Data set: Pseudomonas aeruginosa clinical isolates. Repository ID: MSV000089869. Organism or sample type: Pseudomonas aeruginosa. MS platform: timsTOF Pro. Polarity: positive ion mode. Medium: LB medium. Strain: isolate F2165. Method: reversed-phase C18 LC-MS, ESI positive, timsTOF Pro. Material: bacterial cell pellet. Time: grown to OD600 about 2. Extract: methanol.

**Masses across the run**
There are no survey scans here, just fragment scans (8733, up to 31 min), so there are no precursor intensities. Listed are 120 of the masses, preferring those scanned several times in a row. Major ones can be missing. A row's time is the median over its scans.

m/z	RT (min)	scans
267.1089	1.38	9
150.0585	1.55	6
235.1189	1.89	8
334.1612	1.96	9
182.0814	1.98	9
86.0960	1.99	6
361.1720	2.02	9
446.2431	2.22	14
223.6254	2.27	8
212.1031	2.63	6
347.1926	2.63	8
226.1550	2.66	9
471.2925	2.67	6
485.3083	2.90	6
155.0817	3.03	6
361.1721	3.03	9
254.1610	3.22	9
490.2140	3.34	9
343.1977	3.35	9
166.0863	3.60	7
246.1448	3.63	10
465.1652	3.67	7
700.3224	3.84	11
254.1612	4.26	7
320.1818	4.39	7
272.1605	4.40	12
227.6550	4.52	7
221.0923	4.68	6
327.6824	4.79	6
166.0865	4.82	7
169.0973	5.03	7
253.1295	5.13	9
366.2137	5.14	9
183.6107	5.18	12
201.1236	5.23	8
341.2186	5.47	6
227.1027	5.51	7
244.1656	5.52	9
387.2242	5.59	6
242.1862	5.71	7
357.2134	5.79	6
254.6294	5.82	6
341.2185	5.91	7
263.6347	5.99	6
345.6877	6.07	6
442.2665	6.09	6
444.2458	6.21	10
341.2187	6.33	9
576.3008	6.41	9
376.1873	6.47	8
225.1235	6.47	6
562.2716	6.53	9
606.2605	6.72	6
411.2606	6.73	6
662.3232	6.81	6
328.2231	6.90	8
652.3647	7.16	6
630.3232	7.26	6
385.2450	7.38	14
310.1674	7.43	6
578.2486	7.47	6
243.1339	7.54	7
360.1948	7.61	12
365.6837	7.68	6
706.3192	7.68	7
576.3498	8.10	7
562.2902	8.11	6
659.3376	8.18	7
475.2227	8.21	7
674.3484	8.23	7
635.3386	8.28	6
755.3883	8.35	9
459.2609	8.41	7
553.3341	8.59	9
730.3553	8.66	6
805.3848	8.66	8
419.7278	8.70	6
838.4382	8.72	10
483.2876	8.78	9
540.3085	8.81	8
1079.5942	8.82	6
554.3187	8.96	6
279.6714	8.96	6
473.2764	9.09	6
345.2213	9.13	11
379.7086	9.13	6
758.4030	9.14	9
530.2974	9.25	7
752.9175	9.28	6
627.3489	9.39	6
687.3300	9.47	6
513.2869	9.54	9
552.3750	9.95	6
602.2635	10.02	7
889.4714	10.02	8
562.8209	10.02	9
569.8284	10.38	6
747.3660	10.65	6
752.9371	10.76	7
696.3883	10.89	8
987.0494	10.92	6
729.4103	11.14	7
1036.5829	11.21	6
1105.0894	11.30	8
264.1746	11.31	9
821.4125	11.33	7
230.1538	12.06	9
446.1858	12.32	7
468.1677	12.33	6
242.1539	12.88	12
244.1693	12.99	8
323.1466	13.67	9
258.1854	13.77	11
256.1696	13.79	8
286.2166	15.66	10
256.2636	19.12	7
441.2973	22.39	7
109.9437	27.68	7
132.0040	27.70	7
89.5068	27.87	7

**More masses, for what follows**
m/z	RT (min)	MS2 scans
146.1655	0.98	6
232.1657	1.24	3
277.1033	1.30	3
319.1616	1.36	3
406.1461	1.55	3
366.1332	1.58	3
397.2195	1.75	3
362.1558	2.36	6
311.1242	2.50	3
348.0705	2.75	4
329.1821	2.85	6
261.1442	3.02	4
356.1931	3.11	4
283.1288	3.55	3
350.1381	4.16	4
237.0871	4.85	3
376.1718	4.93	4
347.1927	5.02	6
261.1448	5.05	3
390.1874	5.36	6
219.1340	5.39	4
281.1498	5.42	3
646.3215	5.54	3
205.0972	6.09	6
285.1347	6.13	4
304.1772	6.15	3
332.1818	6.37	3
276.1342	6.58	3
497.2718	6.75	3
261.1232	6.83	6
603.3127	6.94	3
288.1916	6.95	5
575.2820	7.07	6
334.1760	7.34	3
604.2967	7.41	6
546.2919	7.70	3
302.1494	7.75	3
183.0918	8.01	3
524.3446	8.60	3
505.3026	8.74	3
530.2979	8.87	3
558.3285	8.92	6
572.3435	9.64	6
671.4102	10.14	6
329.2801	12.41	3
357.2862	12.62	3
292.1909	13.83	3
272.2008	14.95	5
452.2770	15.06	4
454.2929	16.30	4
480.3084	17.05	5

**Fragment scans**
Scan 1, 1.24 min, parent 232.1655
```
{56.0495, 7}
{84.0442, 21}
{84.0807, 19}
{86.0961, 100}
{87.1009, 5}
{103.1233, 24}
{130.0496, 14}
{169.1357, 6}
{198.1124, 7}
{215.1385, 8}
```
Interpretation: [M+H]+ of C10H21N3O3, probably 2-amino-5-(5-aminopentylamino)-5-oxopentanoic acid, NCCCCCNC(=O)CCC(N)C(=O)O. Estimated probability 0.74. Class: Carboxylic acids and derivatives.
Peak assignments:
  m/z 56.0495 C3H6N+
  m/z 84.0442 C4H6NO+
  m/z 84.0807 C5H10N+
  m/z 86.0961 C5H12N+
  m/z 103.1233 C5H15N2+
  m/z 130.0496 C5H8NO3+
  m/z 215.1385 C10H19N2O3+
Candidates for C10H21N3O3 [M+H]+, with the chance of each:
  2-amino-5-(5-aminopentylamino)-5-oxopentanoic acid, NCCCCCNC(=O)CCC(N)C(=O)O, p=74%
  other, p=26%

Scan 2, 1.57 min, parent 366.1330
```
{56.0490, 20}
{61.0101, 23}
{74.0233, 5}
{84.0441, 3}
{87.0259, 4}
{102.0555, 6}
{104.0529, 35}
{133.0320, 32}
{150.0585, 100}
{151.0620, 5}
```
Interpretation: [M+H]+ of C13H23N3O7S; a weak lead is Ser-Glu-Met, CSCCC(NC(=O)C(CCC(=O)O)NC(=O)C(N)CO)C(=O)O or something close to it. Estimated probability 0.51.
Peak assignments:
  m/z 56.0490 C3H6N+
  m/z 61.0101 C2H5S+
  m/z 74.0233 C2H4NO2+
  m/z 102.0555 C4H8NO2+
  m/z 104.0529 C4H10NS+
  m/z 133.0320 C5H9O2S+
  m/z 150.0585 C5H12NO2S+

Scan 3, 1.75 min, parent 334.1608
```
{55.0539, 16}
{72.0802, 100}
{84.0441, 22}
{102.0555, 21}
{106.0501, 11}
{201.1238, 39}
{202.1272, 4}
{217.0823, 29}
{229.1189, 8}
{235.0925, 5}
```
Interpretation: Likely Val-Glu-Ser, CC(C)C(N)C(=O)NC(CCC(=O)O)C(=O)NC(CO)C(=O)O or a close isomer (C13H23N3O7, [M+H]+). Estimated probability 0.74.
Peak assignments:
  m/z 55.0539 C4H7+
  m/z 72.0802 C4H10N+
  m/z 84.0441 C4H6NO+
  m/z 102.0555 C4H8NO2+
  m/z 106.0501 C3H8NO3+
  m/z 201.1238 C9H17N2O3+
  m/z 217.0823 C8H13N2O5+
  m/z 229.1189 C10H17N2O4+
  m/z 235.0925 C8H15N2O6+

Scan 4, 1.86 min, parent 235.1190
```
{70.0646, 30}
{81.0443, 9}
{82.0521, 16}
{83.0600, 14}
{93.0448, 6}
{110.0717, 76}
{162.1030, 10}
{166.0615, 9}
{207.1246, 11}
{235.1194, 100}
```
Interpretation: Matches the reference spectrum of Cyclo(his-pro). Formula C11H14N4O2, ion [M+H]+, structure O=C1NC(Cc2cnc[nH]2)C(=O)N2CCCC12. Class: Carboxylic acids and derivatives.
Peak assignments:
  m/z 70.0646 C4H8N+
  m/z 81.0443 C4H5N2+
  m/z 83.0600 C4H7N2+
  m/z 93.0448 C5H5N2+
  m/z 110.0717 C5H8N3+
  m/z 162.1030 C9H12N3+
  m/z 166.0615 C7H8N3O2+
  m/z 207.1246 C10H15N4O+
  m/z 235.1194 precursor

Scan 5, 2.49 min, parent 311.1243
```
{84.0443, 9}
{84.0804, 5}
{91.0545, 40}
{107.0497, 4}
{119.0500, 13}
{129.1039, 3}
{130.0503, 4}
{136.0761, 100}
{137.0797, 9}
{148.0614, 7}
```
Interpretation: Likely tyrosylglutamic acid, NC(Cc1ccc(O)cc1)C(=O)NC(CCC(=O)O)C(=O)O or a close isomer (C14H18N2O6, [M+H]+). Estimated probability 0.76. Class: Carboxylic acids and derivatives.
Peak assignments:
  m/z 84.0443 C4H6NO+
  m/z 84.0804 C5H10N+
  m/z 91.0545 C7H7+
  m/z 119.0500 C8H7O+
  m/z 130.0503 C5H8NO3+
  m/z 136.0761 C8H10NO+
  m/z 148.0614 C5H10NO4+

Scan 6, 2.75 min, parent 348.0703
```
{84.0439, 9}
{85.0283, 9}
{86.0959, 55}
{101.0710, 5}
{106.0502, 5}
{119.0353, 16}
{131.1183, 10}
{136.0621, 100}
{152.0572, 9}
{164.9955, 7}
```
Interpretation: [M+H]+ of C10H14N5O7P; a weak lead is 3'-AMP, Nc1ncnc2c1ncn2C1OC(CO)C(OP(=O)(O)O)C1O or something close to it. Estimated probability 0.59.
Peak assignments:
  m/z 84.0439 C4H6NO+
  m/z 85.0283 C4H5O2+
  m/z 86.0959 C5H12N+
  m/z 101.0710 C4H9N2O+
  m/z 106.0502 C3H8NO3+
  m/z 119.0353 C5H3N4+
  m/z 136.0621 C5H6N5+
  m/z 152.0572 C5H6N5O+

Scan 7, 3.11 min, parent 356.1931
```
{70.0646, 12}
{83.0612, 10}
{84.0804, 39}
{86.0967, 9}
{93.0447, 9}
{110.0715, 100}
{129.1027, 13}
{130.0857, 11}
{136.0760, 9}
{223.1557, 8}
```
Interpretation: [M+H]+ of C15H25N5O5; a weak lead is CC(C)CC(NC(=O)C(N)CO)C(=O)NC(Cc1cnc[nH]1)C(=O)O or something close to it. Estimated probability 0.50. Class: Polypeptides.
Peak assignments:
  m/z 70.0646 C4H8N+
  m/z 83.0612 C4H7N2+
  m/z 84.0804 C5H10N+
  m/z 86.0967 C5H12N+
  m/z 93.0447 C5H5N2+
  m/z 110.0715 C5H8N3+
  m/z 129.1027 C6H13N2O+
  m/z 130.0857 C6H12NO2+
  m/z 136.0760 C8H10NO+
  m/z 223.1557 C11H19N4O+

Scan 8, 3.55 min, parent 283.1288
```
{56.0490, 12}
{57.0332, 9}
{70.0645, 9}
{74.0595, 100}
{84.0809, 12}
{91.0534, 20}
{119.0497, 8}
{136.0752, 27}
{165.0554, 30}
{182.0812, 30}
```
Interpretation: Likely Thr-Tyr, CC(O)C(N)C(=O)NC(Cc1ccc(O)cc1)C(=O)O or a close isomer (C13H18N2O5, [M+H]+). Estimated probability 0.74. Class: Carboxylic acids and derivatives.
Peak assignments:
  m/z 56.0490 C3H6N+
  m/z 57.0332 C3H5O+
  m/z 70.0645 C4H8N+
  m/z 74.0595 C3H8NO+
  m/z 84.0809 C5H10N+
  m/z 91.0534 C7H7+
  m/z 119.0497 C8H7O+
  m/z 136.0752 C8H10NO+
  m/z 165.0554 C9H9O3+
  m/z 182.0812 C9H12NO3+

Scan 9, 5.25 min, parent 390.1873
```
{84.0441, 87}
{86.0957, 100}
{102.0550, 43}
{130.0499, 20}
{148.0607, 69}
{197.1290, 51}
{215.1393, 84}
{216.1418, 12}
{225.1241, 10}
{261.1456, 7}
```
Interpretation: [M+H]+ of C16H27N3O8; a weak lead is Glu-Leu-Glu, CC(C)CC(NC(=O)C(N)CCC(=O)O)C(=O)NC(CCC(=O)O)C(=O)O or something close to it. Estimated probability 0.63. Class: Polypeptides.
Peak assignments:
  m/z 84.0441 C4H6NO+
  m/z 86.0957 C5H12N+
  m/z 102.0550 C4H8NO2+
  m/z 130.0499 C5H8NO3+
  m/z 148.0607 C5H10NO4+
  m/z 197.1290 C10H17N2O2+
  m/z 215.1393 C10H19N2O3+
  m/z 225.1241 C11H17N2O3+
  m/z 261.1456 C11H21N2O5+

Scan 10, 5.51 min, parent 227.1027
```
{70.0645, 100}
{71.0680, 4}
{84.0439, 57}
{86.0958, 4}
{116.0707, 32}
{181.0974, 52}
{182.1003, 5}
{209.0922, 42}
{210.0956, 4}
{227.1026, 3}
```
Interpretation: Putatively PyroGlu-Pro (C10H14N2O4, [M+H]+): O=C1CCC(C(=O)N2CCCC2C(=O)O)N1 Regioisomers cannot be ruled out by MS2. Compound class: Carboxylic acids and derivatives.
Peak assignments:
  m/z 70.0645 C4H8N+ pyrrolinium (proline/pyrrolidine immonium)
  m/z 84.0439 C4H6NO+
  m/z 86.0958 C5H12N+
  m/z 116.0707 C5H10NO2+
  m/z 181.0974 C9H13N2O2+
  m/z 209.0922 C10H13N2O3+
  m/z 227.1026 precursor

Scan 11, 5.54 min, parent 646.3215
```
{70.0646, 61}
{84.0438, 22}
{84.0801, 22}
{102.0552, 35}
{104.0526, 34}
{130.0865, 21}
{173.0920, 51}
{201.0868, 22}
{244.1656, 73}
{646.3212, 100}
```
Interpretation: [M+H]+ of C27H47N7O9S; a weak lead is CSCCC(NC(=O)C(C)NC(=O)C(N)CCC(=O)O)C(=O)NC(C)C(=O)N1CCCC1C(=O)NC(CCCCN)C(=O)O or something close to it. Estimated probability 0.59. Class: Polypeptides.
Peak assignments:
  m/z 70.0646 C4H8N+
  m/z 84.0438 C4H6NO+
  m/z 84.0801 C5H10N+
  m/z 102.0552 C4H8NO2+
  m/z 104.0526 C4H10NS+
  m/z 130.0865 C6H12NO2+
  m/z 173.0920 C7H13N2O3+
  m/z 201.0868 C8H13N2O4+
  m/z 244.1656 C11H22N3O3+
  m/z 646.3212 precursor

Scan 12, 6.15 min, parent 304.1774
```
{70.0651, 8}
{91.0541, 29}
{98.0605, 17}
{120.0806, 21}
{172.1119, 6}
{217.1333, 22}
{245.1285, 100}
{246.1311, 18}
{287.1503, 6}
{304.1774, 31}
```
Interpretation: Likely N=C(N)NCCCC1NC(=O)C(Cc2ccccc2)NC1=O or a close isomer (C15H21N5O2, [M+H]+). Estimated probability 0.74. Class: Carboxylic acids and derivatives.
Peak assignments:
  m/z 70.0651 C4H8N+
  m/z 91.0541 C7H7+
  m/z 98.0605 C5H8NO+
  m/z 120.0806 C8H10N+
  m/z 172.1119 C12H14N+
  m/z 217.1333 C13H17N2O+
  m/z 245.1285 C14H17N2O2+
  m/z 287.1503 C15H19N4O2+
  m/z 304.1774 precursor

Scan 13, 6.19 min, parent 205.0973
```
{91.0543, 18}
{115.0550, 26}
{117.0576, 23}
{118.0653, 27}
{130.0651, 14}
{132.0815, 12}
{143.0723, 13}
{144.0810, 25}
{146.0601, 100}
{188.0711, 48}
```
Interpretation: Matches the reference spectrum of Tryptophan. Formula C11H12N2O2, ion [M+H]+, structure NC(Cc1c[nH]c2ccccc12)C(=O)O. Class: Indoles and derivatives.
Peak assignments:
  m/z 91.0543 C7H7+
  m/z 115.0550 C9H7+
  m/z 117.0576 C8H7N+•
  m/z 118.0653 C8H8N+
  m/z 130.0651 C9H8N+ indolylmethyl (quinolinium)
  m/z 132.0815 C9H10N+
  m/z 143.0723 C10H9N+•
  m/z 144.0810 C10H10N+
  m/z 146.0601 C9H8NO+
  m/z 188.0711 C11H10NO2+

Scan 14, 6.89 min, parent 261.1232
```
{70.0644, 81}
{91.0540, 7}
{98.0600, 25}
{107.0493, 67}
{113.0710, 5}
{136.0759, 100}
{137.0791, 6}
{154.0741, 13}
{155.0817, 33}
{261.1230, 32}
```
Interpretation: [M+H]+ of cyclo(tyrosyl-prolyl) (C14H16N2O3); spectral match. C1(O)=NC(Cc2ccc(O)cc2)C(=O)N2CCCC12. Class: Organic acids and derivatives / Carboxylic acids and derivatives.
Peak assignments:
  m/z 70.0644 C4H8N+ pyrrolinium (proline/pyrrolidine immonium)
  m/z 98.0600 C5H8NO+
  m/z 107.0493 C7H7O+ hydroxybenzyl
  m/z 113.0710 C5H9N2O+
  m/z 136.0759 C8H10NO+ tyrosine immonium
  m/z 154.0741 C7H10N2O2+•
  m/z 155.0817 C7H11N2O2+
  m/z 261.1230 precursor

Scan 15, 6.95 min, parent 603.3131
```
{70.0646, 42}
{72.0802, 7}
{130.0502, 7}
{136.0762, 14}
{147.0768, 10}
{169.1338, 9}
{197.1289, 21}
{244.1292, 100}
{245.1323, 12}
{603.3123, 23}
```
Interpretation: Likely CC(C)C(N)C(=O)N1CCCC1C(=O)NC(Cc1ccc(O)cc1)C(=O)N1CCCC1C(=O)NC(CCC(N)=O)C(=O)O or a close isomer (C29H42N6O8, [M+H]+). Estimated probability 0.78. Class: Polypeptides.
Peak assignments:
  m/z 70.0646 C4H8N+
  m/z 72.0802 C4H10N+
  m/z 130.0502 C5H8NO3+
  m/z 136.0762 C8H10NO+
  m/z 147.0768 C5H11N2O3+
  m/z 169.1338 C9H17N2O+
  m/z 197.1289 C10H17N2O2+
  m/z 244.1292 C10H18N3O4+
  m/z 603.3123 precursor

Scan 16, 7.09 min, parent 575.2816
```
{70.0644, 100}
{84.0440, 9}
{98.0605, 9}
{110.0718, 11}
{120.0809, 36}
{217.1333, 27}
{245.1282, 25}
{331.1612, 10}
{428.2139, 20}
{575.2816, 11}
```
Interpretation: Likely NC(=O)CCC(NC(=O)C1CCCN1C(=O)C1CCCN1C(=O)C(N)Cc1ccccc1)C(=O)NC(CO)C(=O)O or a close isomer (C27H38N6O8, [M+H]+). Estimated probability 0.72. Class: Polypeptides.
Peak assignments:
  m/z 70.0644 C4H8N+
  m/z 84.0440 C4H6NO+
  m/z 98.0605 C5H8NO+
  m/z 110.0718 C5H8N3+
  m/z 120.0809 C8H10N+
  m/z 217.1333 C13H17N2O+
  m/z 245.1282 C14H17N2O2+
  m/z 331.1612 C13H23N4O6+
  m/z 428.2139 C18H30N5O7+
  m/z 575.2816 precursor

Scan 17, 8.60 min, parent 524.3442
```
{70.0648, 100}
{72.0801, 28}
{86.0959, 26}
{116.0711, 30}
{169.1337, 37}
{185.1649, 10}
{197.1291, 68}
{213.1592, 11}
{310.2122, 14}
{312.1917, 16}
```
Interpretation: [M+H]+ of C26H45N5O6; a weak lead is CC(C)CC(NC(=O)C(N)C(C)C)C(=O)N1CCCC1C(=O)NC(C(=O)N1CCCC1C(=O)O)C(C)C or something close to it. Estimated probability 0.59. Class: Polypeptides.
Peak assignments:
  m/z 70.0648 C4H8N+
  m/z 72.0801 C4H10N+
  m/z 86.0959 C5H12N+
  m/z 116.0711 C5H10NO2+
  m/z 169.1337 C9H17N2O+
  m/z 185.1649 C10H21N2O+
  m/z 197.1291 C10H17N2O2+
  m/z 213.1592 C11H21N2O2+
  m/z 310.2122 C16H28N3O3+
  m/z 312.1917 C15H26N3O4+

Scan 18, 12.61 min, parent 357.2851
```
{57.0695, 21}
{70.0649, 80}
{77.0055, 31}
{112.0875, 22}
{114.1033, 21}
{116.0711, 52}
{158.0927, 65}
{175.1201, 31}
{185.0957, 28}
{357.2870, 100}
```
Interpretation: Likely Arg-C12:0, CCCCCCCCCCCC(=O)NC(CCCNC(=N)N)C(=O)O or a close isomer (C18H36N4O3, [M+H]+). Estimated probability 0.75. Class: Carboxylic acids and derivatives.
Peak assignments:
  m/z 57.0695 C4H9+
  m/z 70.0649 C4H8N+
  m/z 112.0875 C5H10N3+
  m/z 114.1033 C5H12N3+
  m/z 116.0711 C5H10NO2+
  m/z 158.0927 C6H12N3O2+
  m/z 175.1201 C6H15N4O2+
  m/z 185.0957 C13H13O+
  m/z 357.2870 precursor
Candidates for C18H36N4O3 [M+H]+, with the chance of each:
  Arg-C12:0, CCCCCCCCCCCC(=O)NC(CCCNC(=N)N)C(=O)O, p=43%
  other, p=57%

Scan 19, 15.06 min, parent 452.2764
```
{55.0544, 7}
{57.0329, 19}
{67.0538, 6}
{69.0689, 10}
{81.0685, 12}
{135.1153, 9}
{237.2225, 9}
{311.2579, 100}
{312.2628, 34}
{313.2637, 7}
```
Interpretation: Lipid: LPE 16:1 (C21H42NO7P, [M+H]+).
Peak assignments:
  m/z 55.0544 C4H7+
  m/z 57.0329 C3H5O+
  m/z 67.0538 C5H7+
  m/z 237.2225 C16H29O+
  m/z 311.2579 C19H35O3+

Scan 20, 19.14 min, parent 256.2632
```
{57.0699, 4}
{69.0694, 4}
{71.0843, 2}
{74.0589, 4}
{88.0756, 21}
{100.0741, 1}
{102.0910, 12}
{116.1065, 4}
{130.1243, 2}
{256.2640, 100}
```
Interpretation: Likely Palmitamide, CCCCCCCCCCCCCCCC(N)=O or a close isomer (C16H33NO, [M+H]+). Estimated probability 0.85. Class: Fatty Acyls.
Peak assignments:
  m/z 57.0699 C4H9+
  m/z 69.0694 C5H9+
  m/z 88.0756 C4H10NO+
  m/z 102.0910 C5H12NO+
  m/z 116.1065 C6H14NO+
  m/z 256.2640 precursor

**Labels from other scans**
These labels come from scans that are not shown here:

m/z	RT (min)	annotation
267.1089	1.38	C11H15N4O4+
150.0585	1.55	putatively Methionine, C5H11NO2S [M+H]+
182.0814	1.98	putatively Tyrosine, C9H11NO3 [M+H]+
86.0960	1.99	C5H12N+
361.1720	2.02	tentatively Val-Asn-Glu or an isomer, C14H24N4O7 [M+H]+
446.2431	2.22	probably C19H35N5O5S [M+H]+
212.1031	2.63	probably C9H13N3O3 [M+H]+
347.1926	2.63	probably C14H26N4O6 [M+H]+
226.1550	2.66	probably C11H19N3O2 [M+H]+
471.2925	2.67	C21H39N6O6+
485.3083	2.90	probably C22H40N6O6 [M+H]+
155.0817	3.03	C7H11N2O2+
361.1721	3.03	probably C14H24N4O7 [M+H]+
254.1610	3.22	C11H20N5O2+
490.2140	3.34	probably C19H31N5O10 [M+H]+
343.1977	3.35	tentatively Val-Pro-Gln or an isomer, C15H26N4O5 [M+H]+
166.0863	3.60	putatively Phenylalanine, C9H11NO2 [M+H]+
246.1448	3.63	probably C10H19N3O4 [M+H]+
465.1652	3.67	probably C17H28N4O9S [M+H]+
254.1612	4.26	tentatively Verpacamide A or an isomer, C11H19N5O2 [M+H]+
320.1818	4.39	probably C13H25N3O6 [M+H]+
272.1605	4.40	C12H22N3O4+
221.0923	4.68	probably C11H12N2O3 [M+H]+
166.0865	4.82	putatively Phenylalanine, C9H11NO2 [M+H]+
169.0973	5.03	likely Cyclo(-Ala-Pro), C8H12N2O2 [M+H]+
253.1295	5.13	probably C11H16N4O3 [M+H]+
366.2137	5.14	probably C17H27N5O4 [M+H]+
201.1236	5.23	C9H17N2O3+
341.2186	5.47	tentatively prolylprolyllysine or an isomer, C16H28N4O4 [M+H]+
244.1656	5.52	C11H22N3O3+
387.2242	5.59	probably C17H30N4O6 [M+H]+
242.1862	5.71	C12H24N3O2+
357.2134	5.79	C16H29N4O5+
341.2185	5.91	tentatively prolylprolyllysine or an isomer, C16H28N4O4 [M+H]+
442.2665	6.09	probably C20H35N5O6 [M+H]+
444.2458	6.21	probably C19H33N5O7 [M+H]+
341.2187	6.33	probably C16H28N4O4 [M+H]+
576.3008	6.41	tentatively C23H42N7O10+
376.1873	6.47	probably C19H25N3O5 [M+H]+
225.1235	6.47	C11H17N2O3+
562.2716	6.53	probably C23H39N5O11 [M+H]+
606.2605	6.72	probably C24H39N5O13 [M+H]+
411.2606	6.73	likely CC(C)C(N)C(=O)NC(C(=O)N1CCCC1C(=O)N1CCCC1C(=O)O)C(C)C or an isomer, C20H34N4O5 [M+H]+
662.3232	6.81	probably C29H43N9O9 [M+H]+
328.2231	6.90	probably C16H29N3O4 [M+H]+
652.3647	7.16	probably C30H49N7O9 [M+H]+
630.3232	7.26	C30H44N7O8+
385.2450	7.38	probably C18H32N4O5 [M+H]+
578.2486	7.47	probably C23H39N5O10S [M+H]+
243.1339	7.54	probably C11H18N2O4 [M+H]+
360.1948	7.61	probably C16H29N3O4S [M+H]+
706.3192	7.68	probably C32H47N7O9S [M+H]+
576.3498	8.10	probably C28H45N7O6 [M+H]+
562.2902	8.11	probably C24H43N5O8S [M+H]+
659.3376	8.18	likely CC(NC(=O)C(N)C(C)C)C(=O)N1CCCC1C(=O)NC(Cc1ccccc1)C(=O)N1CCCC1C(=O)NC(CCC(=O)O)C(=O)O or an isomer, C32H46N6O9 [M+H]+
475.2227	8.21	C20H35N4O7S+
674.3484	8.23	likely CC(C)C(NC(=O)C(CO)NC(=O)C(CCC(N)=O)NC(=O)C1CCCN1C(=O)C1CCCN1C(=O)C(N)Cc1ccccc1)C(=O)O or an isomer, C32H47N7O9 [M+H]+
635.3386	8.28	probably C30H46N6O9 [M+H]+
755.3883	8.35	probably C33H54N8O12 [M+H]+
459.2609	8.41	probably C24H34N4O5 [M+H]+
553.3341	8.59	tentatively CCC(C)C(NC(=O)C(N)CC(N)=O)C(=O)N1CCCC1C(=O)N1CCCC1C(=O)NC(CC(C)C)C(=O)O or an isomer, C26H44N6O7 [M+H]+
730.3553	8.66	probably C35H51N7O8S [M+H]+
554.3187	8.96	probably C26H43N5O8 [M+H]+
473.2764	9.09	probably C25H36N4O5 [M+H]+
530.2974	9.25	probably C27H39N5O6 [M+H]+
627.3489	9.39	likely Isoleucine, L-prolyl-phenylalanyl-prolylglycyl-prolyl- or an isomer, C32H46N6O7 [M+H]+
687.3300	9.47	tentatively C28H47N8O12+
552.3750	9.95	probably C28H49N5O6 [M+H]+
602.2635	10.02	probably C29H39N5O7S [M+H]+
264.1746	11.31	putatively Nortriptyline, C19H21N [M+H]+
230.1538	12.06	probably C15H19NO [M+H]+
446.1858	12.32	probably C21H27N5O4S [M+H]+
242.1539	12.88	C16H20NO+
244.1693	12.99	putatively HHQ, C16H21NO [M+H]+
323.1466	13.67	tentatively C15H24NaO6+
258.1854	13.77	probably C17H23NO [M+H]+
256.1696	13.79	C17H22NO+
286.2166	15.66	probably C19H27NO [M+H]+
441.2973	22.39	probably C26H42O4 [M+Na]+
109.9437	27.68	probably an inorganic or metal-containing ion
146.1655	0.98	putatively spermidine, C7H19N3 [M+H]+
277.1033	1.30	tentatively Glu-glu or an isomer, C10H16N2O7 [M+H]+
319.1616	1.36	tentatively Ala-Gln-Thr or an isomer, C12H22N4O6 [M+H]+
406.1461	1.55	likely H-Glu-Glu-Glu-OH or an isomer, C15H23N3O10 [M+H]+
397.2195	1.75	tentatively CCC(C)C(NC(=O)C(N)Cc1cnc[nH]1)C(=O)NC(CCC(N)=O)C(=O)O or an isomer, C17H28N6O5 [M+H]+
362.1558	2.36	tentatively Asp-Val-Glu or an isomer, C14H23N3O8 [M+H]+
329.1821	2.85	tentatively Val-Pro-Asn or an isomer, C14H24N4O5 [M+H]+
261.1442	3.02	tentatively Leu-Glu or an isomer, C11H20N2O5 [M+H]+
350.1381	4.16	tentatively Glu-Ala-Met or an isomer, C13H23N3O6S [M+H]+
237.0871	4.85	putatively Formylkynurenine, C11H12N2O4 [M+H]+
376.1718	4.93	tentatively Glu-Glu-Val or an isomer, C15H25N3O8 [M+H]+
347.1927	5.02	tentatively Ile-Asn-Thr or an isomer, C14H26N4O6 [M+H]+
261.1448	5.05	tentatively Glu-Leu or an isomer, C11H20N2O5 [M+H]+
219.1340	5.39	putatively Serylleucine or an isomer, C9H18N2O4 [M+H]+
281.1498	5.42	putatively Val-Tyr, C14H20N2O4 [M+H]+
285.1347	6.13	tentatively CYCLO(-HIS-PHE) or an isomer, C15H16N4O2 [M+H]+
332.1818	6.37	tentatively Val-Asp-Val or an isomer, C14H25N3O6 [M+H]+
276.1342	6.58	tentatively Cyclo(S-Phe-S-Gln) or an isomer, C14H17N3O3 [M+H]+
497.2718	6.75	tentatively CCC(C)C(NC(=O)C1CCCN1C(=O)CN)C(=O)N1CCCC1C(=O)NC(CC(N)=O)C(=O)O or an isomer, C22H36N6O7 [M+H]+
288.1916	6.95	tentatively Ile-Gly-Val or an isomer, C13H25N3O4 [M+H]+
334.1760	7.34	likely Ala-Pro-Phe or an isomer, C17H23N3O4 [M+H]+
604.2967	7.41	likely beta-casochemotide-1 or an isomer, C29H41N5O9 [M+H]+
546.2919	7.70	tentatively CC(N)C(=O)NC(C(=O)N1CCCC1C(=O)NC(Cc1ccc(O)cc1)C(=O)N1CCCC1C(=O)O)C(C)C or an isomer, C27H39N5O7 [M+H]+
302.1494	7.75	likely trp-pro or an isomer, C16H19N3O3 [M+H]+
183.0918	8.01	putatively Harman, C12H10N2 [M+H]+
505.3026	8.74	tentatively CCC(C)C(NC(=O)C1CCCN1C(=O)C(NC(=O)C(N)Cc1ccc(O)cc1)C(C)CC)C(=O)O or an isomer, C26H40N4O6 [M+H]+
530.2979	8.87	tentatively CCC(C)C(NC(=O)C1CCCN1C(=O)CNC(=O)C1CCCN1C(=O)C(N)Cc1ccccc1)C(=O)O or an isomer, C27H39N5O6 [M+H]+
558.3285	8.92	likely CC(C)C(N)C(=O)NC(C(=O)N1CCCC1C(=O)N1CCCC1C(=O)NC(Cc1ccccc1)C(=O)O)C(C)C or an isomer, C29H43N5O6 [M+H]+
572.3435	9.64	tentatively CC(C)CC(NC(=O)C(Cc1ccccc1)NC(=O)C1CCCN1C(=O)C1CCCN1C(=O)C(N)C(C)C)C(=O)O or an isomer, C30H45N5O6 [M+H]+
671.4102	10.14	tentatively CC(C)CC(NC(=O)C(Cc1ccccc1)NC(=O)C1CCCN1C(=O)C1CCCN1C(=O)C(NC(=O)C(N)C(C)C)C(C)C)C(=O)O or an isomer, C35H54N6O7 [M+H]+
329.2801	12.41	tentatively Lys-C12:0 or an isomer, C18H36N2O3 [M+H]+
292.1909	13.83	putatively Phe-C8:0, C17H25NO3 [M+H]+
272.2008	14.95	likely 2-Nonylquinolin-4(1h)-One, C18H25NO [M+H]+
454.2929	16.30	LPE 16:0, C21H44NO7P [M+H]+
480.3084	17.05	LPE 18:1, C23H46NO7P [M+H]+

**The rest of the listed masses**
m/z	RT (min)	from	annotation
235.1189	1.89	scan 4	putatively Cyclo(his-pro), C11H14N4O2 [M+H]+
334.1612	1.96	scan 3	likely Val-Glu-Ser or an isomer, C13H23N3O7 [M+H]+
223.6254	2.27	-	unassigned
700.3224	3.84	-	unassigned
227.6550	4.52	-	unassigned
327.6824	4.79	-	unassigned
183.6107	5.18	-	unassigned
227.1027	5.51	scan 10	putatively PyroGlu-Pro, C10H14N2O4 [M+H]+
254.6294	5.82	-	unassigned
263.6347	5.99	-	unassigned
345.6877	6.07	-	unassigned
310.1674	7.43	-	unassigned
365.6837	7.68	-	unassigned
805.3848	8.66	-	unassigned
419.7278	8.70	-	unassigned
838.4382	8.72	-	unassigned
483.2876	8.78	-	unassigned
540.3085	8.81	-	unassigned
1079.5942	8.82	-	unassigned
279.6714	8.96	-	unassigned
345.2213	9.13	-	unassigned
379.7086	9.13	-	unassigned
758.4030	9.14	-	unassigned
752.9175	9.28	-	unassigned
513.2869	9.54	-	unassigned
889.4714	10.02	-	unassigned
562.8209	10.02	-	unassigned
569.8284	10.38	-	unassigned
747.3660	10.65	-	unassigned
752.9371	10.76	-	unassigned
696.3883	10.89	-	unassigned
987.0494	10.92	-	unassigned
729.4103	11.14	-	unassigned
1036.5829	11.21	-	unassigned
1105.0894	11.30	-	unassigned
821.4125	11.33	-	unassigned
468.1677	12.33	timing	probably [M+Na]+ of the molecule that gives 446.1858 (C21H27N5O4S)
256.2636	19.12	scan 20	likely Palmitamide or an isomer, C16H33NO [M+H]+, usually a lab contaminant
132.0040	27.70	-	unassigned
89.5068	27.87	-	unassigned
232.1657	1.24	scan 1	likely 2-amino-5-(5-aminopentylamino)-5-oxopentanoic acid, C10H21N3O3 [M+H]+
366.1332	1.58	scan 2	tentatively Ser-Glu-Met or an isomer, C13H23N3O7S [M+H]+
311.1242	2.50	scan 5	likely tyrosylglutamic acid or an isomer, C14H18N2O6 [M+H]+
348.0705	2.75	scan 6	tentatively 3'-AMP or an isomer, C10H14N5O7P [M+H]+
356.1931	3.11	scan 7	tentatively CC(C)CC(NC(=O)C(N)CO)C(=O)NC(Cc1cnc[nH]1)C(=O)O or an isomer, C15H25N5O5 [M+H]+
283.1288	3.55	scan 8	likely Thr-Tyr or an isomer, C13H18N2O5 [M+H]+
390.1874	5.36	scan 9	tentatively Glu-Leu-Glu or an isomer, C16H27N3O8 [M+H]+
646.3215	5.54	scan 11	tentatively CSCCC(NC(=O)C(C)NC(=O)C(N)CCC(=O)O)C(=O)NC(C)C(=O)N1CCCC1C(=O)NC(CCCCN)C(=O)O or an isomer, C27H47N7O9S [M+H]+
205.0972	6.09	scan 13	putatively Tryptophan, C11H12N2O2 [M+H]+
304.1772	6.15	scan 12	likely N=C(N)NCCCC1NC(=O)C(Cc2ccccc2)NC1=O or an isomer, C15H21N5O2 [M+H]+
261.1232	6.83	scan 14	putatively cyclo(tyrosyl-prolyl), C14H16N2O3 [M+H]+
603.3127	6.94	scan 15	likely CC(C)C(N)C(=O)N1CCCC1C(=O)NC(Cc1ccc(O)cc1)C(=O)N1CCCC1C(=O)NC(CCC(N)=O)C(=O)O or an isomer, C29H42N6O8 [M+H]+
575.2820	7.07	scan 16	likely NC(=O)CCC(NC(=O)C1CCCN1C(=O)C1CCCN1C(=O)C(N)Cc1ccccc1)C(=O)NC(CO)C(=O)O or an isomer, C27H38N6O8 [M+H]+
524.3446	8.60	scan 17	tentatively CC(C)CC(NC(=O)C(N)C(C)C)C(=O)N1CCCC1C(=O)NC(C(=O)N1CCCC1C(=O)O)C(C)C or an isomer, C26H45N5O6 [M+H]+
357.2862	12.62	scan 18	likely Arg-C12:0 or an isomer, C18H36N4O3 [M+H]+
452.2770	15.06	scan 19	LPE 16:1, C21H42NO7P [M+H]+

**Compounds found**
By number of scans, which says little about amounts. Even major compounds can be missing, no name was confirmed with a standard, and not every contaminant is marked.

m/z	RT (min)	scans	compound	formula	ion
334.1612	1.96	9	likely Val-Glu-Ser or an isomer	C13H23N3O7	[M+H]+
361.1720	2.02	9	tentatively Val-Asn-Glu or an isomer	C14H24N4O7	[M+H]+
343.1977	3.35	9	tentatively Val-Pro-Gln or an isomer	C15H26N4O5	[M+H]+
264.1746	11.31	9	putatively Nortriptyline	C19H21N	[M+H]+
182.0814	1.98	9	putatively Tyrosine	C9H11NO3	[M+H]+
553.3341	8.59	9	tentatively CCC(C)C(NC(=O)C(N)CC(N)=O)C(=O)N1CCCC1C(=O)N1CCCC1C(=O)NC(CC(C)C)C(=O)O or an isomer	C26H44N6O7	[M+H]+
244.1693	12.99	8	putatively HHQ	C16H21NO	[M+H]+
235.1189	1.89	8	putatively Cyclo(his-pro)	C11H14N4O2	[M+H]+
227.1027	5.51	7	putatively PyroGlu-Pro	C10H14N2O4	[M+H]+
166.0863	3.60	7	putatively Phenylalanine	C9H11NO2	[M+H]+
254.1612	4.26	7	tentatively Verpacamide A or an isomer	C11H19N5O2	[M+H]+
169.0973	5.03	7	likely Cyclo(-Ala-Pro)	C8H12N2O2	[M+H]+
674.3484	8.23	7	likely CC(C)C(NC(=O)C(CO)NC(=O)C(CCC(N)=O)NC(=O)C1CCCN1C(=O)C1CCCN1C(=O)C(N)Cc1ccccc1)C(=O)O or an isomer	C32H47N7O9	[M+H]+
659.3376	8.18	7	likely CC(NC(=O)C(N)C(C)C)C(=O)N1CCCC1C(=O)NC(Cc1ccccc1)C(=O)N1CCCC1C(=O)NC(CCC(=O)O)C(=O)O or an isomer	C32H46N6O9	[M+H]+
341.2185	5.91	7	tentatively prolylprolyllysine or an isomer	C16H28N4O4	[M+H]+
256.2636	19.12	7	likely Palmitamide or an isomer, usually a lab contaminant	C16H33NO	[M+H]+
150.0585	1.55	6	putatively Methionine	C5H11NO2S	[M+H]+
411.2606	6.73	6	likely CC(C)C(N)C(=O)NC(C(=O)N1CCCC1C(=O)N1CCCC1C(=O)O)C(C)C or an isomer	C20H34N4O5	[M+H]+
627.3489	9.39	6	likely Isoleucine, L-prolyl-phenylalanyl-prolylglycyl-prolyl- or an isomer	C32H46N6O7	[M+H]+
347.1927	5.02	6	tentatively Ile-Asn-Thr or an isomer	C14H26N4O6	[M+H]+
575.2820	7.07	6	likely NC(=O)CCC(NC(=O)C1CCCN1C(=O)C1CCCN1C(=O)C(N)Cc1ccccc1)C(=O)NC(CO)C(=O)O or an isomer	C27H38N6O8	[M+H]+
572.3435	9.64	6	tentatively CC(C)CC(NC(=O)C(Cc1ccccc1)NC(=O)C1CCCN1C(=O)C1CCCN1C(=O)C(N)C(C)C)C(=O)O or an isomer	C30H45N5O6	[M+H]+
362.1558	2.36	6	tentatively Asp-Val-Glu or an isomer	C14H23N3O8	[M+H]+
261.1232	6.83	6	putatively cyclo(tyrosyl-prolyl)	C14H16N2O3	[M+H]+
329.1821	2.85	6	tentatively Val-Pro-Asn or an isomer	C14H24N4O5	[M+H]+
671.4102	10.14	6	tentatively CC(C)CC(NC(=O)C(Cc1ccccc1)NC(=O)C1CCCN1C(=O)C1CCCN1C(=O)C(NC(=O)C(N)C(C)C)C(C)C)C(=O)O or an isomer	C35H54N6O7	[M+H]+
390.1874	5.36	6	tentatively Glu-Leu-Glu or an isomer	C16H27N3O8	[M+H]+
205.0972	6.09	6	putatively Tryptophan	C11H12N2O2	[M+H]+
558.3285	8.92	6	likely CC(C)C(N)C(=O)NC(C(=O)N1CCCC1C(=O)N1CCCC1C(=O)NC(Cc1ccccc1)C(=O)O)C(C)C or an isomer	C29H43N5O6	[M+H]+
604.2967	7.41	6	likely beta-casochemotide-1 or an isomer	C29H41N5O9	[M+H]+
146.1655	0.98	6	putatively spermidine	C7H19N3	[M+H]+
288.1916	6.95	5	tentatively Ile-Gly-Val or an isomer	C13H25N3O4	[M+H]+
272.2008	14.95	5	likely 2-Nonylquinolin-4(1h)-One	C18H25NO	[M+H]+
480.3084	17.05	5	LPE 18:1	C23H46NO7P	[M+H]+
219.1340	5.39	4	putatively Serylleucine or an isomer	C9H18N2O4	[M+H]+
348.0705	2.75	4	tentatively 3'-AMP or an isomer	C10H14N5O7P	[M+H]+
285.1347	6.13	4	tentatively CYCLO(-HIS-PHE) or an isomer	C15H16N4O2	[M+H]+
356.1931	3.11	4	tentatively CC(C)CC(NC(=O)C(N)CO)C(=O)NC(Cc1cnc[nH]1)C(=O)O or an isomer	C15H25N5O5	[M+H]+
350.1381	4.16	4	tentatively Glu-Ala-Met or an isomer	C13H23N3O6S	[M+H]+
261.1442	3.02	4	tentatively Leu-Glu or an isomer	C11H20N2O5	[M+H]+
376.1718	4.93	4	tentatively Glu-Glu-Val or an isomer	C15H25N3O8	[M+H]+
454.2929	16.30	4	LPE 16:0	C21H44NO7P	[M+H]+
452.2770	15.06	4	LPE 16:1	C21H42NO7P	[M+H]+
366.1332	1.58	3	tentatively Ser-Glu-Met or an isomer	C13H23N3O7S	[M+H]+
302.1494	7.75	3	likely trp-pro or an isomer	C16H19N3O3	[M+H]+
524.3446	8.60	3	tentatively CC(C)CC(NC(=O)C(N)C(C)C)C(=O)N1CCCC1C(=O)NC(C(=O)N1CCCC1C(=O)O)C(C)C or an isomer	C26H45N5O6	[M+H]+
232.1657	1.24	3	likely 2-amino-5-(5-aminopentylamino)-5-oxopentanoic acid	C10H21N3O3	[M+H]+
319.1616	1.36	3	tentatively Ala-Gln-Thr or an isomer	C12H22N4O6	[M+H]+
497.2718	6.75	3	tentatively CCC(C)C(NC(=O)C1CCCN1C(=O)CN)C(=O)N1CCCC1C(=O)NC(CC(N)=O)C(=O)O or an isomer	C22H36N6O7	[M+H]+
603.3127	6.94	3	likely CC(C)C(N)C(=O)N1CCCC1C(=O)NC(Cc1ccc(O)cc1)C(=O)N1CCCC1C(=O)NC(CCC(N)=O)C(=O)O or an isomer	C29H42N6O8	[M+H]+
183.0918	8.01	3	putatively Harman	C12H10N2	[M+H]+
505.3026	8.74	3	tentatively CCC(C)C(NC(=O)C1CCCN1C(=O)C(NC(=O)C(N)Cc1ccc(O)cc1)C(C)CC)C(=O)O or an isomer	C26H40N4O6	[M+H]+
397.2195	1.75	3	tentatively CCC(C)C(NC(=O)C(N)Cc1cnc[nH]1)C(=O)NC(CCC(N)=O)C(=O)O or an isomer	C17H28N6O5	[M+H]+
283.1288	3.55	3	likely Thr-Tyr or an isomer	C13H18N2O5	[M+H]+
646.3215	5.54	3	tentatively CSCCC(NC(=O)C(C)NC(=O)C(N)CCC(=O)O)C(=O)NC(C)C(=O)N1CCCC1C(=O)NC(CCCCN)C(=O)O or an isomer	C27H47N7O9S	[M+H]+
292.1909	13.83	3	putatively Phe-C8:0	C17H25NO3	[M+H]+
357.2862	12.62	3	likely Arg-C12:0 or an isomer	C18H36N4O3	[M+H]+
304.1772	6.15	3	likely N=C(N)NCCCC1NC(=O)C(Cc2ccccc2)NC1=O or an isomer	C15H21N5O2	[M+H]+
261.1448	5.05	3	tentatively Glu-Leu or an isomer	C11H20N2O5	[M+H]+
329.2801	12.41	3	tentatively Lys-C12:0 or an isomer	C18H36N2O3	[M+H]+
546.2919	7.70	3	tentatively CC(N)C(=O)NC(C(=O)N1CCCC1C(=O)NC(Cc1ccc(O)cc1)C(=O)N1CCCC1C(=O)O)C(C)C or an isomer	C27H39N5O7	[M+H]+
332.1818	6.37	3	tentatively Val-Asp-Val or an isomer	C14H25N3O6	[M+H]+
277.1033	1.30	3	tentatively Glu-glu or an isomer	C10H16N2O7	[M+H]+
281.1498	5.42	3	putatively Val-Tyr	C14H20N2O4	[M+H]+
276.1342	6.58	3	tentatively Cyclo(S-Phe-S-Gln) or an isomer	C14H17N3O3	[M+H]+
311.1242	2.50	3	likely tyrosylglutamic acid or an isomer	C14H18N2O6	[M+H]+
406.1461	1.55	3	likely H-Glu-Glu-Glu-OH or an isomer	C15H23N3O10	[M+H]+
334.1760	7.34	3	likely Ala-Pro-Phe or an isomer	C17H23N3O4	[M+H]+
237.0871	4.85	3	putatively Formylkynurenine	C11H12N2O4	[M+H]+
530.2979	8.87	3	tentatively CCC(C)C(NC(=O)C1CCCN1C(=O)CNC(=O)C1CCCN1C(=O)C(N)Cc1ccccc1)C(=O)O or an isomer	C27H39N5O6	[M+H]+